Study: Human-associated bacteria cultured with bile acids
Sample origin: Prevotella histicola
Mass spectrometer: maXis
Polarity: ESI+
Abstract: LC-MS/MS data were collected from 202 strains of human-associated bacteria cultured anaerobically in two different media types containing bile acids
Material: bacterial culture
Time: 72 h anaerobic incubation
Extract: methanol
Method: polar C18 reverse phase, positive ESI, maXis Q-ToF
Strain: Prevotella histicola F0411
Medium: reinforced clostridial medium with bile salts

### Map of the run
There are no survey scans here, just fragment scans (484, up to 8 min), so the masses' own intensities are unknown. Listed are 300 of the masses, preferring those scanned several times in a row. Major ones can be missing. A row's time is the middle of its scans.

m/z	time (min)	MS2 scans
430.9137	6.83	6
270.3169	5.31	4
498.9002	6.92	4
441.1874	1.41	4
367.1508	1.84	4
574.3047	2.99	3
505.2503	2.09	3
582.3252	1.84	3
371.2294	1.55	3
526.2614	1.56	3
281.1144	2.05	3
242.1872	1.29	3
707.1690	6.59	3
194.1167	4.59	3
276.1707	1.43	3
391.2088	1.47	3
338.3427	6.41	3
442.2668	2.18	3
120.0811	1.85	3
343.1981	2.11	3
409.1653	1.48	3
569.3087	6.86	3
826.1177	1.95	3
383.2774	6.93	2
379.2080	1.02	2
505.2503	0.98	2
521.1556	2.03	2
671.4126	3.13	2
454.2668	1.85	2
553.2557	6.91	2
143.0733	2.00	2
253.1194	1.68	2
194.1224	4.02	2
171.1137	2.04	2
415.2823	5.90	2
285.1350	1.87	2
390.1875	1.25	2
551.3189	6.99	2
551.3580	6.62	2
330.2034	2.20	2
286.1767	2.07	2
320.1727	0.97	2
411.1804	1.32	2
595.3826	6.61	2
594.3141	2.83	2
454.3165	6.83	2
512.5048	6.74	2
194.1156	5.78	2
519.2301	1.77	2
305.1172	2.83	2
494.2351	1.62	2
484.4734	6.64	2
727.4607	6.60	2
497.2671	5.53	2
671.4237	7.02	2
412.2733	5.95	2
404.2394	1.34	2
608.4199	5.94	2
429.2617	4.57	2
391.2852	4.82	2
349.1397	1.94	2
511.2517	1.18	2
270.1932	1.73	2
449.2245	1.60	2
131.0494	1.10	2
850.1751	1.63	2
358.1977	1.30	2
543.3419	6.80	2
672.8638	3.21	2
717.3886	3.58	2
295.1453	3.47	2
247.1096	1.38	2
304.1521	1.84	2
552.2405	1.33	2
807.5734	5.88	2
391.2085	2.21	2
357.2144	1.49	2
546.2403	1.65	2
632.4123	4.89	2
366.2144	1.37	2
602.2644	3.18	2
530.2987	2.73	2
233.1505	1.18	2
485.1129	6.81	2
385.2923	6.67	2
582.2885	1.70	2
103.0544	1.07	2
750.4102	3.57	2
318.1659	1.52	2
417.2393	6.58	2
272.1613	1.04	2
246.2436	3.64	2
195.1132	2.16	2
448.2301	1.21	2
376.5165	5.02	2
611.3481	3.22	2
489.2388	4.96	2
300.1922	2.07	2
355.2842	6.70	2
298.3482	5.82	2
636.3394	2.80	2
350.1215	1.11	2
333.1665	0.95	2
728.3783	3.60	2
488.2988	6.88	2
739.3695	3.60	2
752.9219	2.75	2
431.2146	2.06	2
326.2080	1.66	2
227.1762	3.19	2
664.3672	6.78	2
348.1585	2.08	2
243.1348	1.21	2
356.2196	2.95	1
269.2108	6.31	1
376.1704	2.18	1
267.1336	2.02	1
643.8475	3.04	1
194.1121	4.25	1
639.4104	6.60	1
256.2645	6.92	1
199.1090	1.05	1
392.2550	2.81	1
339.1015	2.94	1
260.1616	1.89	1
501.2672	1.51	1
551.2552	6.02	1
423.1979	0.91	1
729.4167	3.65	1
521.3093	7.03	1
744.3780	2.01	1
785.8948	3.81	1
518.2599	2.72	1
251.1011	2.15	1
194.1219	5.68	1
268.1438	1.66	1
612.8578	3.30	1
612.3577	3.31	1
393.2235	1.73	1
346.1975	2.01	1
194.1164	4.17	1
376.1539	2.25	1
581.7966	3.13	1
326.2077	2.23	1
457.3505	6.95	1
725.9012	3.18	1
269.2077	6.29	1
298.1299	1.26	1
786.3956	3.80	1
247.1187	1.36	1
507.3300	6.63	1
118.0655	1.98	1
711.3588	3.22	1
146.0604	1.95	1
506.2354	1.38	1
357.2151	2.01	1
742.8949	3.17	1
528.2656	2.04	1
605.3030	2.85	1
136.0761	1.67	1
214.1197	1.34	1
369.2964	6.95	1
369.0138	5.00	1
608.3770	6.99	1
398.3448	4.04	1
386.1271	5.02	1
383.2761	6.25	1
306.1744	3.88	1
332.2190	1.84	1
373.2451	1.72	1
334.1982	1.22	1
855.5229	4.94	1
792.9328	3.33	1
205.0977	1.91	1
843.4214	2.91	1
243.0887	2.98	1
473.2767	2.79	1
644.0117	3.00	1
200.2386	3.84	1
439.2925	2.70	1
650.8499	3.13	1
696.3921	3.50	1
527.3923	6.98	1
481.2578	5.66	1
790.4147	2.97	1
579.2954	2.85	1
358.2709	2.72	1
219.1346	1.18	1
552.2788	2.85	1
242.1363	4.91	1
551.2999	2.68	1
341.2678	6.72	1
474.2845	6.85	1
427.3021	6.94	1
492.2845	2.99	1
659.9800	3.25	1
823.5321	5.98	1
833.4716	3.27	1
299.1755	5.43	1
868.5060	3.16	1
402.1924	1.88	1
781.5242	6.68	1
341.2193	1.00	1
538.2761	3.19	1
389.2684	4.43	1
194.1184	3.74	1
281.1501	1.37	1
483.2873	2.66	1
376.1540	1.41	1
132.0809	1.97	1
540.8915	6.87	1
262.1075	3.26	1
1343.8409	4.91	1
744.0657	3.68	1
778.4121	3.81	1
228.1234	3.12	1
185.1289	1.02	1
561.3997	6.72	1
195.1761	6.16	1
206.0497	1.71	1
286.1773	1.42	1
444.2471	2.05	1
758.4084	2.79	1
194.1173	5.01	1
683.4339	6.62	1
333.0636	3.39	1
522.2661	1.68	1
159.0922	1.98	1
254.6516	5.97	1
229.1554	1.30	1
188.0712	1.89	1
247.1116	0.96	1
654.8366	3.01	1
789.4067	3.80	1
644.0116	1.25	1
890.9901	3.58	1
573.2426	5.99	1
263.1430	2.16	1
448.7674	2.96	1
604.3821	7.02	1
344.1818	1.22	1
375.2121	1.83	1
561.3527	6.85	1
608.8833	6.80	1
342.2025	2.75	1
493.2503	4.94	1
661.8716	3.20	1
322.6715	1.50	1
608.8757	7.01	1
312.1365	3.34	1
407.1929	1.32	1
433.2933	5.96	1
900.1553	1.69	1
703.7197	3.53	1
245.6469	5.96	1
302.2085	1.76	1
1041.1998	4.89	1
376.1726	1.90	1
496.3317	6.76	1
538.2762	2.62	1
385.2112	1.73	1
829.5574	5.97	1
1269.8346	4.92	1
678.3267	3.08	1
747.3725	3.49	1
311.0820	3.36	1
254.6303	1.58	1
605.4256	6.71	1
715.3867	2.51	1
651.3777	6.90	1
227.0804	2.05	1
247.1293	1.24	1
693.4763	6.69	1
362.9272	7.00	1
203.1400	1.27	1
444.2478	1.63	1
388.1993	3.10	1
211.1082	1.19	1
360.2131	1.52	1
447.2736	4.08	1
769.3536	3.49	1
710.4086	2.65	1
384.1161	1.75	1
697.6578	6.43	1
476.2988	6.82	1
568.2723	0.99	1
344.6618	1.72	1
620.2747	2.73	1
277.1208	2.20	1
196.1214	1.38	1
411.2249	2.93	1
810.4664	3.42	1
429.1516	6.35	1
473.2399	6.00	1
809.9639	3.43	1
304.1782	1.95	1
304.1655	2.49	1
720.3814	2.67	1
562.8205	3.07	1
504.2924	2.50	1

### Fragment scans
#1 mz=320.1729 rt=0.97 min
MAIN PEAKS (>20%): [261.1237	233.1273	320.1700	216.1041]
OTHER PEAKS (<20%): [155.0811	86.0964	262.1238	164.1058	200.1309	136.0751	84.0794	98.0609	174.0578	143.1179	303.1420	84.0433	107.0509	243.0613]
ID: Tentatively N=C(N)NCCCC1NC(=O)C(Cc2ccc(O)cc2)NC1=O or a related isomer (C15H21N5O3, [M+H]+). Estimated probability 0.66.
Assigned peaks:
  320.1700 = C15H22N5O3+ (precursor)
  261.1237 = C14H17N2O3+
  200.1309 = C13H16N2+•
  164.1058 = C8H12N4+•
  155.0811 = C7H11N2O2+
  143.1179 = C7H15N2O+
  136.0751 = C8H10NO+
  98.0609 = C5H8NO+
  86.0964 = C5H12N+

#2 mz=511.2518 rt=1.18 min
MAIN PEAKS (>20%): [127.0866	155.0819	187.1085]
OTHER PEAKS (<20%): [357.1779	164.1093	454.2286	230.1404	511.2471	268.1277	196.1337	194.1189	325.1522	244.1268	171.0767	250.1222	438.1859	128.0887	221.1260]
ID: Tentatively CC(NC(=O)C1CCCN1C(=O)CNC(=O)C1CC(O)CN1C(=O)C1CCCN1C(=O)CN)C(=O)O or a related isomer (C22H34N6O8, [M+H]+). Estimated probability 0.69. Class: Polypeptides.
Assigned peaks:
  511.2471 = C22H35N6O8+ (precursor)
  454.2286 = C20H32N5O7+
  438.1859 = C20H28N3O8+
  357.1779 = C15H25N4O6+
  250.1222 = C17H16NO+
  244.1268 = C8H16N6O3+•
  230.1404 = C12H16N5+
  196.1337 = C11H18NO2+
  187.1085 = C8H15N2O3+
  171.0767 = C7H11N2O3+
  155.0819 = C7H11N2O2+
  127.0866 = C6H11N2O+

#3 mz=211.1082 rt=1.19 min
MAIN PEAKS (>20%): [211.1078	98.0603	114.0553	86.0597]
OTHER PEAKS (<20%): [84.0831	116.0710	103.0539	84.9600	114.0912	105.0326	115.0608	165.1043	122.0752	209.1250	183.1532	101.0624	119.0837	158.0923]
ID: Tentatively Cyclic-Pro-hyp, O=C1C2CC(O)CN2C(=O)C2CCCN12 or a related isomer (C10H14N2O3, [M+H]+). Estimated probability 0.60.
Assigned peaks:
  211.1078 = C10H15N2O3+ (precursor)
  116.0710 = C5H10NO2+
  114.0912 = C6H12NO+
  114.0553 = C5H8NO2+
  105.0326 = C7H5O+
  103.0539 = C8H7+
  98.0603 = C5H8NO+
  86.0597 = C4H8NO+

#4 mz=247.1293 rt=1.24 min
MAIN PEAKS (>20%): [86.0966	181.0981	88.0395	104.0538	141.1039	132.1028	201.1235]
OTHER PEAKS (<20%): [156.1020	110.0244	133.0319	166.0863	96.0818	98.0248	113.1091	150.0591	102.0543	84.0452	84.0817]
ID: Tentatively aspartylleucine, CC(C)CC(NC(=O)C(N)CC(=O)O)C(=O)O or a related isomer (C10H18N2O5, [M+H]+). Estimated probability 0.57.
Assigned peaks:
  201.1235 = C9H17N2O3+
  181.0981 = C9H13N2O2+
  166.0863 = C9H12NO2+
  156.1020 = C8H14NO2+
  132.1028 = C6H14NO2+
  110.0244 = C5H4NO2+
  102.0543 = C4H8NO2+
  88.0395 = C3H6NO2+
  86.0966 = C5H12N+
  84.0817 = C5H10N+
  84.0452 = C4H6NO+

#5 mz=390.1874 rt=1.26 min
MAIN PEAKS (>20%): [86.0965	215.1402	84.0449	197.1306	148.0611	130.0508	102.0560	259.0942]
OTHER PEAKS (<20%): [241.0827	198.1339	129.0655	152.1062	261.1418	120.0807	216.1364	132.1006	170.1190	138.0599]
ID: Tentatively Glu-Leu-Glu, CC(C)CC(NC(=O)C(N)CCC(=O)O)C(=O)NC(CCC(=O)O)C(=O)O or a related isomer (C16H27N3O8, [M+H]+). Estimated probability 0.60.
Assigned peaks:
  259.0942 = C13H13N3O3+•
  241.0827 = C10H13N2O5+
  215.1402 = C10H19N2O3+
  152.1062 = C9H14NO+
  148.0611 = C5H10NO4+
  130.0508 = C5H8NO3+
  129.0655 = C5H9N2O2+
  120.0807 = C8H10N+
  86.0965 = C5H12N+
  84.0449 = C4H6NO+

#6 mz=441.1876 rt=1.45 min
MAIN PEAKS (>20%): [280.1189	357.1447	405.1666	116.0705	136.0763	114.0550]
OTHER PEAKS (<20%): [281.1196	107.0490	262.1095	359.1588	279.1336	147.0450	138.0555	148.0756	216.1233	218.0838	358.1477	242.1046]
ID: C20H29N2O9+; most likely C20H28N2O9 as [M+H]+. No structure assigned. Estimated probability 0.94.
Assigned peaks:
  405.1666 = C20H25N2O7+
  359.1588 = C19H23N2O5+
  357.1447 = C19H21N2O5+
  280.1189 = C14H18NO5+
  279.1336 = C14H19N2O4+
  262.1095 = C17H14N2O+•
  216.1233 = C10H18NO4+
  148.0756 = C9H10NO+
  147.0450 = C9H7O2+
  138.0555 = C7H8NO2+
  136.0763 = C8H10NO+
  116.0705 = C5H10NO2+
  114.0550 = C5H8NO2+
  107.0490 = C7H7O+
Ranked candidates for C20H28N2O9 [M+H]+:
  7% O=C(CNC(Cc1ccc(O)cc1)C(=O)N1CCCC1C(=O)O)C(O)C(O)C(O)CO (in silico)
  6% O=C(O)C1CCCN1C(=O)C(Cc1ccc(O)cc1)NCC1(O)OC(CO)C(O)C1O (in silico)
  87% other

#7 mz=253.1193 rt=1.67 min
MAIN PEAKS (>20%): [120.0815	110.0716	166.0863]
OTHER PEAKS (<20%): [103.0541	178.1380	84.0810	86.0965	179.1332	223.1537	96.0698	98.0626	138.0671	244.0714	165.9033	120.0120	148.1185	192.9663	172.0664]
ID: Tentatively Ser-phe, NC(CO)C(=O)NC(Cc1ccccc1)C(=O)O or a related isomer (C12H16N2O4, [M+H]+). Estimated probability 0.58.
Assigned peaks:
  166.0863 = C9H12NO2+
  120.0815 = C8H10N+
  103.0541 = C8H7+
  86.0965 = C5H12N+
  84.0810 = C5H10N+
Ranked candidates for C12H16N2O4 [M+H]+:
  14% Ser-phe, NC(CO)C(=O)NC(Cc1ccccc1)C(=O)O
  6% H-Phe-Ser-OH, NC(Cc1ccccc1)C(=O)NC(CO)C(=O)O
  80% other

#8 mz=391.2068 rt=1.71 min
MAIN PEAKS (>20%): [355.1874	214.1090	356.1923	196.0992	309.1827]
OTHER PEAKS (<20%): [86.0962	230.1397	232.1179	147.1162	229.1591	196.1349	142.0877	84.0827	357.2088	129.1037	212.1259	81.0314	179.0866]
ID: C17H31N2O8+; most likely C17H30N2O8 as [M+H]+. No structure assigned. A better scan would help confirm this. Estimated probability 0.76.
Assigned peaks:
  355.1874 = C17H27N2O6+
  309.1827 = C16H25N2O4+
  232.1179 = C10H18NO5+
  230.1397 = C11H20NO4+
  229.1591 = C16H21O+
  214.1090 = C13H14N2O+•
  196.0992 = C13H12N2+•
  179.0866 = C14H11+
  147.1162 = C11H15+
  86.0962 = C5H12N+

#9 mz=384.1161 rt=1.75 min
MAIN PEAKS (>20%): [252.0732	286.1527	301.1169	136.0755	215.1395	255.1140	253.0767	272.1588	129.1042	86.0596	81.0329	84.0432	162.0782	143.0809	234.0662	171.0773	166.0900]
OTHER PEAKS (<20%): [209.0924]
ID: [M+H]+ of C14H17N5O8; best candidate, uncertain: S-N6-succinyladenosine, O=C(O)CC(Nc1ncnc2c1ncn2C1OC(CO)C(O)C1O)C(=O)O.

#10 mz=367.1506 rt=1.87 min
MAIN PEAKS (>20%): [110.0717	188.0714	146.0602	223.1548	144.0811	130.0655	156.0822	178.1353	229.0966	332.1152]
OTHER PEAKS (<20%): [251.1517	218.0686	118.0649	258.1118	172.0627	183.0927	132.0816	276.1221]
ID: Likely 1-beta-D-Glucopyranosyl-L-tryptophan, NC(Cc1cn(C2OC(CO)C(O)C(O)C2O)c2ccccc12)C(=O)O or a close isomer (C17H22N2O7, [M+H]+). Estimated probability 0.70.
Assigned peaks:
  276.1221 = C15H18NO4+
  258.1118 = C15H16NO3+
  251.1517 = C14H21NO3+•
  229.0966 = C13H13N2O2+
  218.0686 = C11H10N2O3+•
  188.0714 = C11H10NO2+
  183.0927 = C12H11N2+
  178.1353 = C12H18O+•
  172.0627 = C10H8N2O+•
  146.0602 = C9H8NO+
  144.0811 = C10H10N+
  132.0816 = C9H10N+
  130.0655 = C9H8N+
  118.0649 = C8H8N+
Ranked candidates for C17H22N2O7 [M+H]+:
  16% 1-beta-D-Glucopyranosyl-L-tryptophan, NC(Cc1cn(C2OC(CO)C(O)C(O)C2O)c2ccccc12)C(=O)O
  5% Tryptophan 2-C-mannoside, NC(Cc1c(C2OC(CO)C(O)C(O)C2O)[nH]c2ccccc12)C(=O)O
  79% other

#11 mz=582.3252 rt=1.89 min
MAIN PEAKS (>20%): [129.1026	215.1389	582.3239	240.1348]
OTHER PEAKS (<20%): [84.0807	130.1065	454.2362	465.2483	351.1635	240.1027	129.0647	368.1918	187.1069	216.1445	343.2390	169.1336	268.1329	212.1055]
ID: C26H44N7O8+; most likely C26H43N7O8 as [M+H]+. No structure assigned. Estimated probability 0.96. Class: Polypeptides.
Assigned peaks:
  582.3239 = C26H44N7O8+ (precursor)
  368.1918 = C16H26N5O5+
  343.2390 = C21H31N2O2+
  268.1329 = C17H18NO2+
  240.1348 = C11H18N3O3+
  240.1027 = C15H14NO2+
  215.1389 = C10H19N2O3+
  187.1069 = C8H15N2O3+
  169.1336 = C9H17N2O+
  129.1026 = C6H13N2O+
  84.0807 = C5H10N+

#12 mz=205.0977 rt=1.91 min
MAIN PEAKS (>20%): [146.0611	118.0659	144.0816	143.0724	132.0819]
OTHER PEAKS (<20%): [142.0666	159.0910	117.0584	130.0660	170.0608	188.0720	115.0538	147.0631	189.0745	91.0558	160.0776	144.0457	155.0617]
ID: C11H12N2O2, seen as [M+H]+. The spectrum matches Tryptophan, c1ccc2c(CC(N)C(=O)O)c[nH]c2c1 (MSI level 2).
Assigned peaks:
  170.0608 = C11H8NO+
  159.0910 = C10H11N2+ tryptophan immonium
  144.0816 = C10H10N+
  143.0724 = C10H9N+•
  130.0660 = C9H8N+ indolylmethyl (quinolinium)
  118.0659 = C8H8N+ (*c1c[nH]c2ccccc12)
  115.0538 = C9H7+

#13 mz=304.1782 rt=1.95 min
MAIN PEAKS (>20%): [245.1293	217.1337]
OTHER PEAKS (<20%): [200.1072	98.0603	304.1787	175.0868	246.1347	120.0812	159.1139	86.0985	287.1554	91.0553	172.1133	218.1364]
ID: Likely N=C(N)NCCCC1NC(=O)C(Cc2ccccc2)NC1=O or a close isomer (C15H21N5O2, [M+H]+). Estimated probability 0.73.
Assigned peaks:
  304.1787 = C15H22N5O2+ (precursor)
  245.1293 = C14H17N2O2+
  217.1337 = C13H17N2O+
  200.1072 = C13H14NO+
  175.0868 = C10H11N2O+
  120.0812 = C8H10N+
  98.0603 = C5H8NO+

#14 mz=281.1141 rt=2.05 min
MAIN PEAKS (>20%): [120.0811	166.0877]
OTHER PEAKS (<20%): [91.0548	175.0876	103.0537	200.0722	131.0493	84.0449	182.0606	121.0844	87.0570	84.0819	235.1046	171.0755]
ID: Asp-Phe, NC(CC(=O)O)C(=O)NC(Cc1ccccc1)C(=O)O or a close isomer (C13H16N2O5, [M+H]+). Estimated probability 0.94.
Assigned peaks:
  182.0606 = C12H8NO+
  175.0876 = C10H11N2O+
  171.0755 = C7H11N2O3+
  131.0493 = C9H7O+
  120.0811 = C8H10N+
  103.0537 = C8H7+
  91.0548 = C7H7+
  84.0449 = C4H6NO+

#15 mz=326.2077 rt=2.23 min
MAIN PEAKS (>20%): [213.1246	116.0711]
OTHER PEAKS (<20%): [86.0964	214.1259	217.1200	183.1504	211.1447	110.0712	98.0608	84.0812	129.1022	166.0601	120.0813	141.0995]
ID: Tentatively Ile-Pro-Pro, CCC(C)C(N)C(=O)N1CCCC1C(=O)N1CCCC1C(=O)O or a related isomer (C16H27N3O4, [M+H]+). Estimated probability 0.51.
Assigned peaks:
  213.1246 = C10H17N2O3+
  211.1447 = C11H19N2O2+
  166.0601 = C7H8N3O2+
  129.1022 = C6H13N2O+
  120.0813 = C8H10N+
  116.0711 = C5H10NO2+
  110.0712 = C5H8N3+
  98.0608 = C5H8NO+
  86.0964 = C5H12N+
  84.0812 = C5H10N+
Ranked candidates for C16H27N3O4 [M+H]+:
  34% Ile-Pro-Pro, CCC(C)C(N)C(=O)N1CCCC1C(=O)N1CCCC1C(=O)O
  30% Leu-Pro-Pro, CC(C)CC(N)C(=O)N1CCCC1C(=O)N1CCCC1C(=O)O
  36% other

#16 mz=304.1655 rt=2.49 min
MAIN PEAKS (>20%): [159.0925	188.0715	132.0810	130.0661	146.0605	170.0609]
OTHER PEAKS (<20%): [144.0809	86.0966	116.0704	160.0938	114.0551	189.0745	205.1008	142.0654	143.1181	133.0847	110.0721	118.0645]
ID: Tentatively Val-trp, CC(C)C(N)C(=O)NC(Cc1c[nH]c2ccccc12)C(=O)O or a related isomer (C16H21N3O3, [M+H]+). Estimated probability 0.60.
Assigned peaks:
  188.0715 = C11H10NO2+
  170.0609 = C11H8NO+
  159.0925 = C10H11N2+
  146.0605 = C9H8NO+
  144.0809 = C10H10N+
  143.1181 = C7H15N2O+
  142.0654 = C10H8N+
  132.0810 = C9H10N+
  118.0645 = C8H8N+
  116.0704 = C5H10NO2+
  114.0551 = C5H8NO2+
  110.0721 = C5H8N3+
  86.0966 = C5H12N+

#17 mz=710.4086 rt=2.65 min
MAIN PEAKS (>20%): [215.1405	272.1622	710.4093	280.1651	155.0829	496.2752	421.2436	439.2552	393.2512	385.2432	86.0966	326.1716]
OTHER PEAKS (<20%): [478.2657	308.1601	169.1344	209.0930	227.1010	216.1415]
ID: Tentatively CC(C)CC(NC(=O)C(NC(=O)C1CCCN1C(=O)C(N)CCC(=O)O)C(C)C)C(=O)NCC(=O)N1CCCC1C(=O)NC(C(=O)O)C(C)C or a related isomer (C33H55N7O10, [M+H]+). Estimated probability 0.51.
Assigned peaks:
  710.4093 = C33H56N7O10+ (precursor)
  280.1651 = C14H22N3O3+
  272.1622 = C13H18N7+
  215.1405 = C13H17N3+•
  209.0930 = C10H13N2O3+
  169.1344 = C9H17N2O+
  86.0966 = C5H12N+

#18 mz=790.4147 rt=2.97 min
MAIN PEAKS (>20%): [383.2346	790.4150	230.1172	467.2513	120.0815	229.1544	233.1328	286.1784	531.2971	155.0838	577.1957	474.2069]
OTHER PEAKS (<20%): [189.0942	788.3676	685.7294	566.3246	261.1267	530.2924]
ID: Tentatively CCC(C)C(NC(=O)C1CCCN1C(=O)CNC(=O)C1CCCN1C(=O)C(Cc1ccccc1)NC(=O)C1CCCN1C(=O)C(N)Cc1ccc(O)cc1)C(=O)O or a related isomer (C41H55N7O9, [M+H]+). Estimated probability 0.68.
Assigned peaks:
  790.4150 = C41H56N7O9+ (precursor)
  577.1957 = C29H29N4O9+
  261.1267 = C19H17O+
  233.1328 = C18H17+
  230.1172 = C14H16NO2+
  229.1544 = C11H21N2O3+
  120.0815 = C8H10N+

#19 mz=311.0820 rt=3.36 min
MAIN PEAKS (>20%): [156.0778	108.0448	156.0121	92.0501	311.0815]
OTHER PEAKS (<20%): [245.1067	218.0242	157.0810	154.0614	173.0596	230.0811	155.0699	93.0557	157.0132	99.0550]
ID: [M+H]+ of Sulfadimethoxine (C12H14N4O4S); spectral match. S(=O)(=O)(Nc1cc(OC)nc(OC)n1)c1ccc(N)cc1 Could also be Sulfadoxine (COc1ncnc(NS(=O)(=O)c2ccc(N)cc2)c1OC).
Assigned peaks:
  311.0815 = C12H15N4O4S+ (precursor)
  218.0242 = C6H8N3O4S+
  156.0121 = C6H6NO2S+
  155.0699 = C8H11O3+
  154.0614 = C6H8N3O2+
  108.0448 = C6H6NO+
  92.0501 = C6H6N+

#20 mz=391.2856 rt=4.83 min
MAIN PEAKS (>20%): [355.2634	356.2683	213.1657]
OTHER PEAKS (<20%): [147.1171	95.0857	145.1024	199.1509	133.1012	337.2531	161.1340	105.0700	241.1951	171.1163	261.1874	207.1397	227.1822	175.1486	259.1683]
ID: Level 2: cholic acid | C24H40O5 | [M+H-H2O]+ | CC(CCC(=O)O)C1CCC2C3C(O)CC4CC(O)CCC4(C)C3CC(O)C12C Alternative with the same formula: CC(CCC(=O)O)C1CCC2(O)C3C(O)CC4CC(O)CCC4(C)C3CCC12C.
Assigned peaks:
  355.2634 = C24H35O2+
  337.2531 = C24H33O+
  259.1683 = C17H23O2+
  241.1951 = C18H25+
  175.1486 = C13H19+
  171.1163 = C13H15+
  147.1171 = C11H15+
  133.1012 = C10H13+
  105.0700 = C8H9+
  95.0857 = C7H11+

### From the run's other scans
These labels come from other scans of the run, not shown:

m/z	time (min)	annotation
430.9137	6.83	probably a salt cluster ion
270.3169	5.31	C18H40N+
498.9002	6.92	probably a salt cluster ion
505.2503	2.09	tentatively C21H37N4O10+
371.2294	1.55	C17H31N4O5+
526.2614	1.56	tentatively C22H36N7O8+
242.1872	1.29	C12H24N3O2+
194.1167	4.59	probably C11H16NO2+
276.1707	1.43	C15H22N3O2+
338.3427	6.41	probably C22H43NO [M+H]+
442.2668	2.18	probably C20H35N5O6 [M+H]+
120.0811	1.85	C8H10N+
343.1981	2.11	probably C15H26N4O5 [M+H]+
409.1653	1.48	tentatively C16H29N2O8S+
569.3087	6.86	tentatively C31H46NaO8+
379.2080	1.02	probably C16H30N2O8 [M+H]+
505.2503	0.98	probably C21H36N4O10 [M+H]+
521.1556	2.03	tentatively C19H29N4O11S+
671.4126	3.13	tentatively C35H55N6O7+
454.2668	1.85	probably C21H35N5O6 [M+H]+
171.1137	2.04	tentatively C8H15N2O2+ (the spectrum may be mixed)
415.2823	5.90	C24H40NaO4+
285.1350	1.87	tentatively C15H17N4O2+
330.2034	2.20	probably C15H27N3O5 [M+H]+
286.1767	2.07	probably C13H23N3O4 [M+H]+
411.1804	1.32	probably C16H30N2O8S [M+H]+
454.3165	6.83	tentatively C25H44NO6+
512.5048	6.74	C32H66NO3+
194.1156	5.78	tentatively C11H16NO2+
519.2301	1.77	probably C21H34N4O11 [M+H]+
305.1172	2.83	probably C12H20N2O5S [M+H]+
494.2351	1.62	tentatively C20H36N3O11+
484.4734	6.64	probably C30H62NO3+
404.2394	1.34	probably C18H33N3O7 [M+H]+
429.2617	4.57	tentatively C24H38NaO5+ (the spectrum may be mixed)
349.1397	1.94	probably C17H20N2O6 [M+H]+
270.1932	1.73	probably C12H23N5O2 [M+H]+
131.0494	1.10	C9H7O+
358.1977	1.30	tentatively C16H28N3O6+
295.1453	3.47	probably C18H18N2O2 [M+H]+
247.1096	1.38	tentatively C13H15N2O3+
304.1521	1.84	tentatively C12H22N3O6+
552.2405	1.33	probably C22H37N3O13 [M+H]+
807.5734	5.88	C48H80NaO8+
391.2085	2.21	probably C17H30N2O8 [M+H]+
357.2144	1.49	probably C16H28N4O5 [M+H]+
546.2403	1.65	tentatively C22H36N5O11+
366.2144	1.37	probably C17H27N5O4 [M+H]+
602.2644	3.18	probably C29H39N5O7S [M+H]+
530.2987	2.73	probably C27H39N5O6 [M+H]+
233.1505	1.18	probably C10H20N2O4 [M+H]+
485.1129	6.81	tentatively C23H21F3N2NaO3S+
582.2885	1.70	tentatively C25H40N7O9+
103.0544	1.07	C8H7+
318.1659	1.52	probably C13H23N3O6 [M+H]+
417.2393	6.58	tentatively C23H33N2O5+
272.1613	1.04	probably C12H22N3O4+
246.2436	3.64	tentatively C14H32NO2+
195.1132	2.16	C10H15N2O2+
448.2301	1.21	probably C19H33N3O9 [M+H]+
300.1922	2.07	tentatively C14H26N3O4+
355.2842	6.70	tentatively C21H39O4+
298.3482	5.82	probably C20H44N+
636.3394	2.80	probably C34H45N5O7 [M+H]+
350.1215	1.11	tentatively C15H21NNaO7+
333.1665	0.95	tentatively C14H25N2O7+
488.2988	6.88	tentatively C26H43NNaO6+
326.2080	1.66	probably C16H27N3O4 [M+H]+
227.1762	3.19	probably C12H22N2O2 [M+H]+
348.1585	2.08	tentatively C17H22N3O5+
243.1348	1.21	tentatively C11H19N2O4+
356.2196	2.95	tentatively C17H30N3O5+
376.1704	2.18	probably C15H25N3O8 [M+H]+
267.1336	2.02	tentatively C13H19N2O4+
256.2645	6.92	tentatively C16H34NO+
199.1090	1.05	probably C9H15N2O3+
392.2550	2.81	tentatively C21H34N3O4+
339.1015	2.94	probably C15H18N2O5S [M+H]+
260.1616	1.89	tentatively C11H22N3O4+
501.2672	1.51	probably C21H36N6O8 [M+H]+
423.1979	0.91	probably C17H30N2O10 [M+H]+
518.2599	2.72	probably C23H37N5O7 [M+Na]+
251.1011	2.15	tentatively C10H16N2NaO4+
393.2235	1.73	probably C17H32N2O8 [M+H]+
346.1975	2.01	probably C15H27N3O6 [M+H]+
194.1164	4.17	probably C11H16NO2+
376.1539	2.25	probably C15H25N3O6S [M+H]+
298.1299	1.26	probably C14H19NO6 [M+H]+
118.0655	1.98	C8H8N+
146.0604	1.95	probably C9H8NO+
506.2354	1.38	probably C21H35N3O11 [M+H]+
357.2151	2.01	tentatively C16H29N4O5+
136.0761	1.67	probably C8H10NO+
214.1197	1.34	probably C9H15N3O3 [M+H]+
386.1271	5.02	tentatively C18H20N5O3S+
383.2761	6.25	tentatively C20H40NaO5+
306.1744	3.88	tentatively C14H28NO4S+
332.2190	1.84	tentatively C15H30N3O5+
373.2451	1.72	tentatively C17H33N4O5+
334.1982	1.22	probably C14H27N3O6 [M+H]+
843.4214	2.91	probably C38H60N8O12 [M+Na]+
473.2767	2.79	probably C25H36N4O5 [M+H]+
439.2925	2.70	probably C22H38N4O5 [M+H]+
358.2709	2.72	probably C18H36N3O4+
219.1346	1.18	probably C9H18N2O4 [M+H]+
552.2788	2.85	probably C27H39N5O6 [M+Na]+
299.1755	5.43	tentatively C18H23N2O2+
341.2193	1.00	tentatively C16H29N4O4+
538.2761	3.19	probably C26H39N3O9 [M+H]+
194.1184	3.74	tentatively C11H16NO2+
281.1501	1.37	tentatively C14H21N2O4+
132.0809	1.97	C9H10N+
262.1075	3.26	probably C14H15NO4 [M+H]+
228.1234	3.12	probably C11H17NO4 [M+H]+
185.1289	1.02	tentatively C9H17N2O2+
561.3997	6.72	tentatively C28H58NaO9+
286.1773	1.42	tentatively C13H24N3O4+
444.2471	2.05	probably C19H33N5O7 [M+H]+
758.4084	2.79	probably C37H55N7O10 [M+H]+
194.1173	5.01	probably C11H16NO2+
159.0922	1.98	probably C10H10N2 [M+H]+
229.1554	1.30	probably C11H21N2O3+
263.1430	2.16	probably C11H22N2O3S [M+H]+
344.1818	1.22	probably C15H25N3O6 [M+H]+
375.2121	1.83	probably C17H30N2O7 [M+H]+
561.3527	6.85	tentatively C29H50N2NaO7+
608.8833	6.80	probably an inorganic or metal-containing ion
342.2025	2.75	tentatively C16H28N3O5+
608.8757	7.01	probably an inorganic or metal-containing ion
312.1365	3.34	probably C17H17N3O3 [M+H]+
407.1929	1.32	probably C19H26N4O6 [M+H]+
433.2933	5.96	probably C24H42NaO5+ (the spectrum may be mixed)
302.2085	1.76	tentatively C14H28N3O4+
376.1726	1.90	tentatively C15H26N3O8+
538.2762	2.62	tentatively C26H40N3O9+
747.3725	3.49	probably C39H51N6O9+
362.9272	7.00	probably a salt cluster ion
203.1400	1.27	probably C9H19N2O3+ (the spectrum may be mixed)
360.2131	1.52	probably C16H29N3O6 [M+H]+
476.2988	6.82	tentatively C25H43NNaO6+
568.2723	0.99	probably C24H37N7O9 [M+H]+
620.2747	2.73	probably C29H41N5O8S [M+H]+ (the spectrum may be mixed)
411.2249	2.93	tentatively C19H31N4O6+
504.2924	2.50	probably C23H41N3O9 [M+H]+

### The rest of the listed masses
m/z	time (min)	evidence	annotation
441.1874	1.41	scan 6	probably C20H28N2O9 [M+H]+
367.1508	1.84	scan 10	likely 1-beta-D-Glucopyranosyl-L-tryptophan or an isomer, C17H22N2O7 [M+H]+
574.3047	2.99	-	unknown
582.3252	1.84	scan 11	probably C26H43N7O8 [M+H]+
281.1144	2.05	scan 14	Asp-Phe or an isomer, C13H16N2O5 [M+H]+
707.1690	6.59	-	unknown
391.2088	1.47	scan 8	probably C17H30N2O8 [M+H]+
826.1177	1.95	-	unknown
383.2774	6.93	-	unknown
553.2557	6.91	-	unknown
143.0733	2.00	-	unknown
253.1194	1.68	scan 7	tentatively Ser-phe or an isomer, C12H16N2O4 [M+H]+
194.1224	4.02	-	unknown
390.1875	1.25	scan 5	tentatively Glu-Leu-Glu or an isomer, C16H27N3O8 [M+H]+
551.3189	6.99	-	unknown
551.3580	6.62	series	likely a PEG-type polymer or detergent, one of a series with steps of C2H4O
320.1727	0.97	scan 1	tentatively N=C(N)NCCCC1NC(=O)C(Cc2ccc(O)cc2)NC1=O or an isomer, C15H21N5O3 [M+H]+
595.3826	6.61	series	likely a PEG-type polymer or detergent, one of a series with steps of C2H4O
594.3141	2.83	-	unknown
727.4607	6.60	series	likely a PEG-type polymer or detergent, one of a series with steps of C2H4O
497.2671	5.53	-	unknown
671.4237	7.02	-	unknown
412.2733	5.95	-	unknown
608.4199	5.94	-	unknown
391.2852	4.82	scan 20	putatively cholic acid or an isomer, C24H40O5 [M+H-H2O]+
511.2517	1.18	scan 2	tentatively CC(NC(=O)C1CCCN1C(=O)CNC(=O)C1CC(O)CN1C(=O)C1CCCN1C(=O)CN)C(=O)O or an isomer, C22H34N6O8 [M+H]+
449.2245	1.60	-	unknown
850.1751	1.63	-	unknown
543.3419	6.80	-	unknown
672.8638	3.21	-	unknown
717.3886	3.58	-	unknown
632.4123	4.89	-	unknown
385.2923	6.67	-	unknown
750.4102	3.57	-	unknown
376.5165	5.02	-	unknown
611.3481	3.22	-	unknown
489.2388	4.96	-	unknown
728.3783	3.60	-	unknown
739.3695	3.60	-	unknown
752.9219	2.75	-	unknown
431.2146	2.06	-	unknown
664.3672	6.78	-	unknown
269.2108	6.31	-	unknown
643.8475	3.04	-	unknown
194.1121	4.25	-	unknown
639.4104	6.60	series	likely a PEG-type polymer or detergent, one of a series with steps of C2H4O
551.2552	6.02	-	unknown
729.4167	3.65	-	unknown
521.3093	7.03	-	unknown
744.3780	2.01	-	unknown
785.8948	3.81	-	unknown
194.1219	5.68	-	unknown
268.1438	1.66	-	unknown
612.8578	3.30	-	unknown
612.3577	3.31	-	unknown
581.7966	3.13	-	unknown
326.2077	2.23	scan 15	tentatively Ile-Pro-Pro or an isomer, C16H27N3O4 [M+H]+
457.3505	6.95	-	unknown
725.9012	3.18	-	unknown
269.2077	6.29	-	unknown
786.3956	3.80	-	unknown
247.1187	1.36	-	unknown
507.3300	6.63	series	likely a PEG-type polymer or detergent, one of a series with steps of C2H4O
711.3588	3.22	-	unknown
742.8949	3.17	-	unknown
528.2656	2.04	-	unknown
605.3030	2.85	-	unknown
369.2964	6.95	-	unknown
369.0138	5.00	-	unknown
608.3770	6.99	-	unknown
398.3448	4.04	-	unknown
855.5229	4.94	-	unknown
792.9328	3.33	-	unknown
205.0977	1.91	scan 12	putatively Tryptophan, C11H12N2O2 [M+H]+
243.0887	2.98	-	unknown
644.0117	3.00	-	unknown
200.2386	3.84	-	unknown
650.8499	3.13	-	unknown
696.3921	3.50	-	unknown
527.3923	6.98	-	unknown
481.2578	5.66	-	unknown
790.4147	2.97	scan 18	tentatively CCC(C)C(NC(=O)C1CCCN1C(=O)CNC(=O)C1CCCN1C(=O)C(Cc1ccccc1)NC(=O)C1CCCN1C(=O)C(N)Cc1ccc(O)cc1)C(=O)O or an isomer, C41H55N7O9 [M+H]+
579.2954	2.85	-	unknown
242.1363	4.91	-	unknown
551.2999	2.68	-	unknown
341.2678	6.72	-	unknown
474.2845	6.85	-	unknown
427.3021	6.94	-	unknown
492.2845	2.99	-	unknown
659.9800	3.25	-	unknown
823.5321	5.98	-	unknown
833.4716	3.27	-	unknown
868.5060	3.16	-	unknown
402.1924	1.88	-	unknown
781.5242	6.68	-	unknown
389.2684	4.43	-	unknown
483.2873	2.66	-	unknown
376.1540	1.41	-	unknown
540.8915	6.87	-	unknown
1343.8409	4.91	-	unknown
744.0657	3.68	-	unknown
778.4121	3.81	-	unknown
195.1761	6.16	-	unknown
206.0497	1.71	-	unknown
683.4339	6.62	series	likely a PEG-type polymer or detergent, one of a series with steps of C2H4O
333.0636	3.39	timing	probably [M+Na]+ of the molecule that gives 311.0820 (putatively Sulfadimethoxine or an isomer), often an added standard
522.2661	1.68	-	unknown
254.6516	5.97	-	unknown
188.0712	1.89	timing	probably [M+H-NH3]+ of the molecule that gives 205.0977 (putatively Tryptophan)
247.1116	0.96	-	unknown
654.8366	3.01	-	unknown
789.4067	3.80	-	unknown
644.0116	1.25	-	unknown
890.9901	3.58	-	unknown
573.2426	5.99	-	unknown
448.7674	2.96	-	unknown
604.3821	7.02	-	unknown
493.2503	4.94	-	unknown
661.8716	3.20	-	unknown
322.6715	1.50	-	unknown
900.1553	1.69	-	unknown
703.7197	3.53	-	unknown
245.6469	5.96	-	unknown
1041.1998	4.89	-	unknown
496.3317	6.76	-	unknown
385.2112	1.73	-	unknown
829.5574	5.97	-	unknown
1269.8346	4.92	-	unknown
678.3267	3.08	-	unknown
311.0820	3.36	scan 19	putatively Sulfadimethoxine or an isomer, C12H14N4O4S [M+H]+, often an added standard
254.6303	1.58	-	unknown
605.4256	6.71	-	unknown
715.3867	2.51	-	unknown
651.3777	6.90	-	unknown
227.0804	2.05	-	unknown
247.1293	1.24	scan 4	tentatively aspartylleucine or an isomer, C10H18N2O5 [M+H]+
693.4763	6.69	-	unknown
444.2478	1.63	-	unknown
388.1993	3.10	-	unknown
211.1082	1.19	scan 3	tentatively Cyclic-Pro-hyp or an isomer, C10H14N2O3 [M+H]+
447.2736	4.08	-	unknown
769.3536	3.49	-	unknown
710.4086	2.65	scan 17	tentatively CC(C)CC(NC(=O)C(NC(=O)C1CCCN1C(=O)C(N)CCC(=O)O)C(C)C)C(=O)NCC(=O)N1CCCC1C(=O)NC(C(=O)O)C(C)C or an isomer, C33H55N7O10 [M+H]+
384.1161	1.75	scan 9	tentatively S-N6-succinyladenosine, C14H17N5O8 [M+H]+
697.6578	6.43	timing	probably [2M+Na]+ of the molecule that gives 338.3427 (C22H43NO)
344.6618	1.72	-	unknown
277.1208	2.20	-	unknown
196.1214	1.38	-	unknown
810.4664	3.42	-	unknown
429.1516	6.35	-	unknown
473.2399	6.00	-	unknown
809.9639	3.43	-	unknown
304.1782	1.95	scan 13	likely N=C(N)NCCCC1NC(=O)C(Cc2ccccc2)NC1=O or an isomer, C15H21N5O2 [M+H]+
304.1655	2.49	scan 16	tentatively Val-trp or an isomer, C16H21N3O3 [M+H]+
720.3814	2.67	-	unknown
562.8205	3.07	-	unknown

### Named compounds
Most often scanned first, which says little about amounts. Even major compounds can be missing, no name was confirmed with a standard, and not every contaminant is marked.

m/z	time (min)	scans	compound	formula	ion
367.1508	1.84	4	likely 1-beta-D-Glucopyranosyl-L-tryptophan or an isomer	C17H22N2O7	[M+H]+
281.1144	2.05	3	Asp-Phe or an isomer	C13H16N2O5	[M+H]+
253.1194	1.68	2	tentatively Ser-phe or an isomer	C12H16N2O4	[M+H]+
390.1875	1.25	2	tentatively Glu-Leu-Glu or an isomer	C16H27N3O8	[M+H]+
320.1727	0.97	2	tentatively N=C(N)NCCCC1NC(=O)C(Cc2ccc(O)cc2)NC1=O or an isomer	C15H21N5O3	[M+H]+
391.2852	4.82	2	putatively cholic acid or an isomer	C24H40O5	[M+H-H2O]+
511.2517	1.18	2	tentatively CC(NC(=O)C1CCCN1C(=O)CNC(=O)C1CC(O)CN1C(=O)C1CCCN1C(=O)CN)C(=O)O or an isomer	C22H34N6O8	[M+H]+
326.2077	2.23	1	tentatively Ile-Pro-Pro or an isomer	C16H27N3O4	[M+H]+
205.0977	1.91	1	putatively Tryptophan	C11H12N2O2	[M+H]+
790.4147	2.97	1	tentatively CCC(C)C(NC(=O)C1CCCN1C(=O)CNC(=O)C1CCCN1C(=O)C(Cc1ccccc1)NC(=O)C1CCCN1C(=O)C(N)Cc1ccc(O)cc1)C(=O)O or an isomer	C41H55N7O9	[M+H]+
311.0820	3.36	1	putatively Sulfadimethoxine or an isomer, often an added standard	C12H14N4O4S	[M+H]+
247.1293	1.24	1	tentatively aspartylleucine or an isomer	C10H18N2O5	[M+H]+
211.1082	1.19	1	tentatively Cyclic-Pro-hyp or an isomer	C10H14N2O3	[M+H]+
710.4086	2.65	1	tentatively CC(C)CC(NC(=O)C(NC(=O)C1CCCN1C(=O)C(N)CCC(=O)O)C(C)C)C(=O)NCC(=O)N1CCCC1C(=O)NC(C(=O)O)C(C)C or an isomer	C33H55N7O10	[M+H]+
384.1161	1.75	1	tentatively S-N6-succinyladenosine	C14H17N5O8	[M+H]+
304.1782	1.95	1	likely N=C(N)NCCCC1NC(=O)C(Cc2ccccc2)NC1=O or an isomer	C15H21N5O2	[M+H]+
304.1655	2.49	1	tentatively Val-trp or an isomer	C16H21N3O3	[M+H]+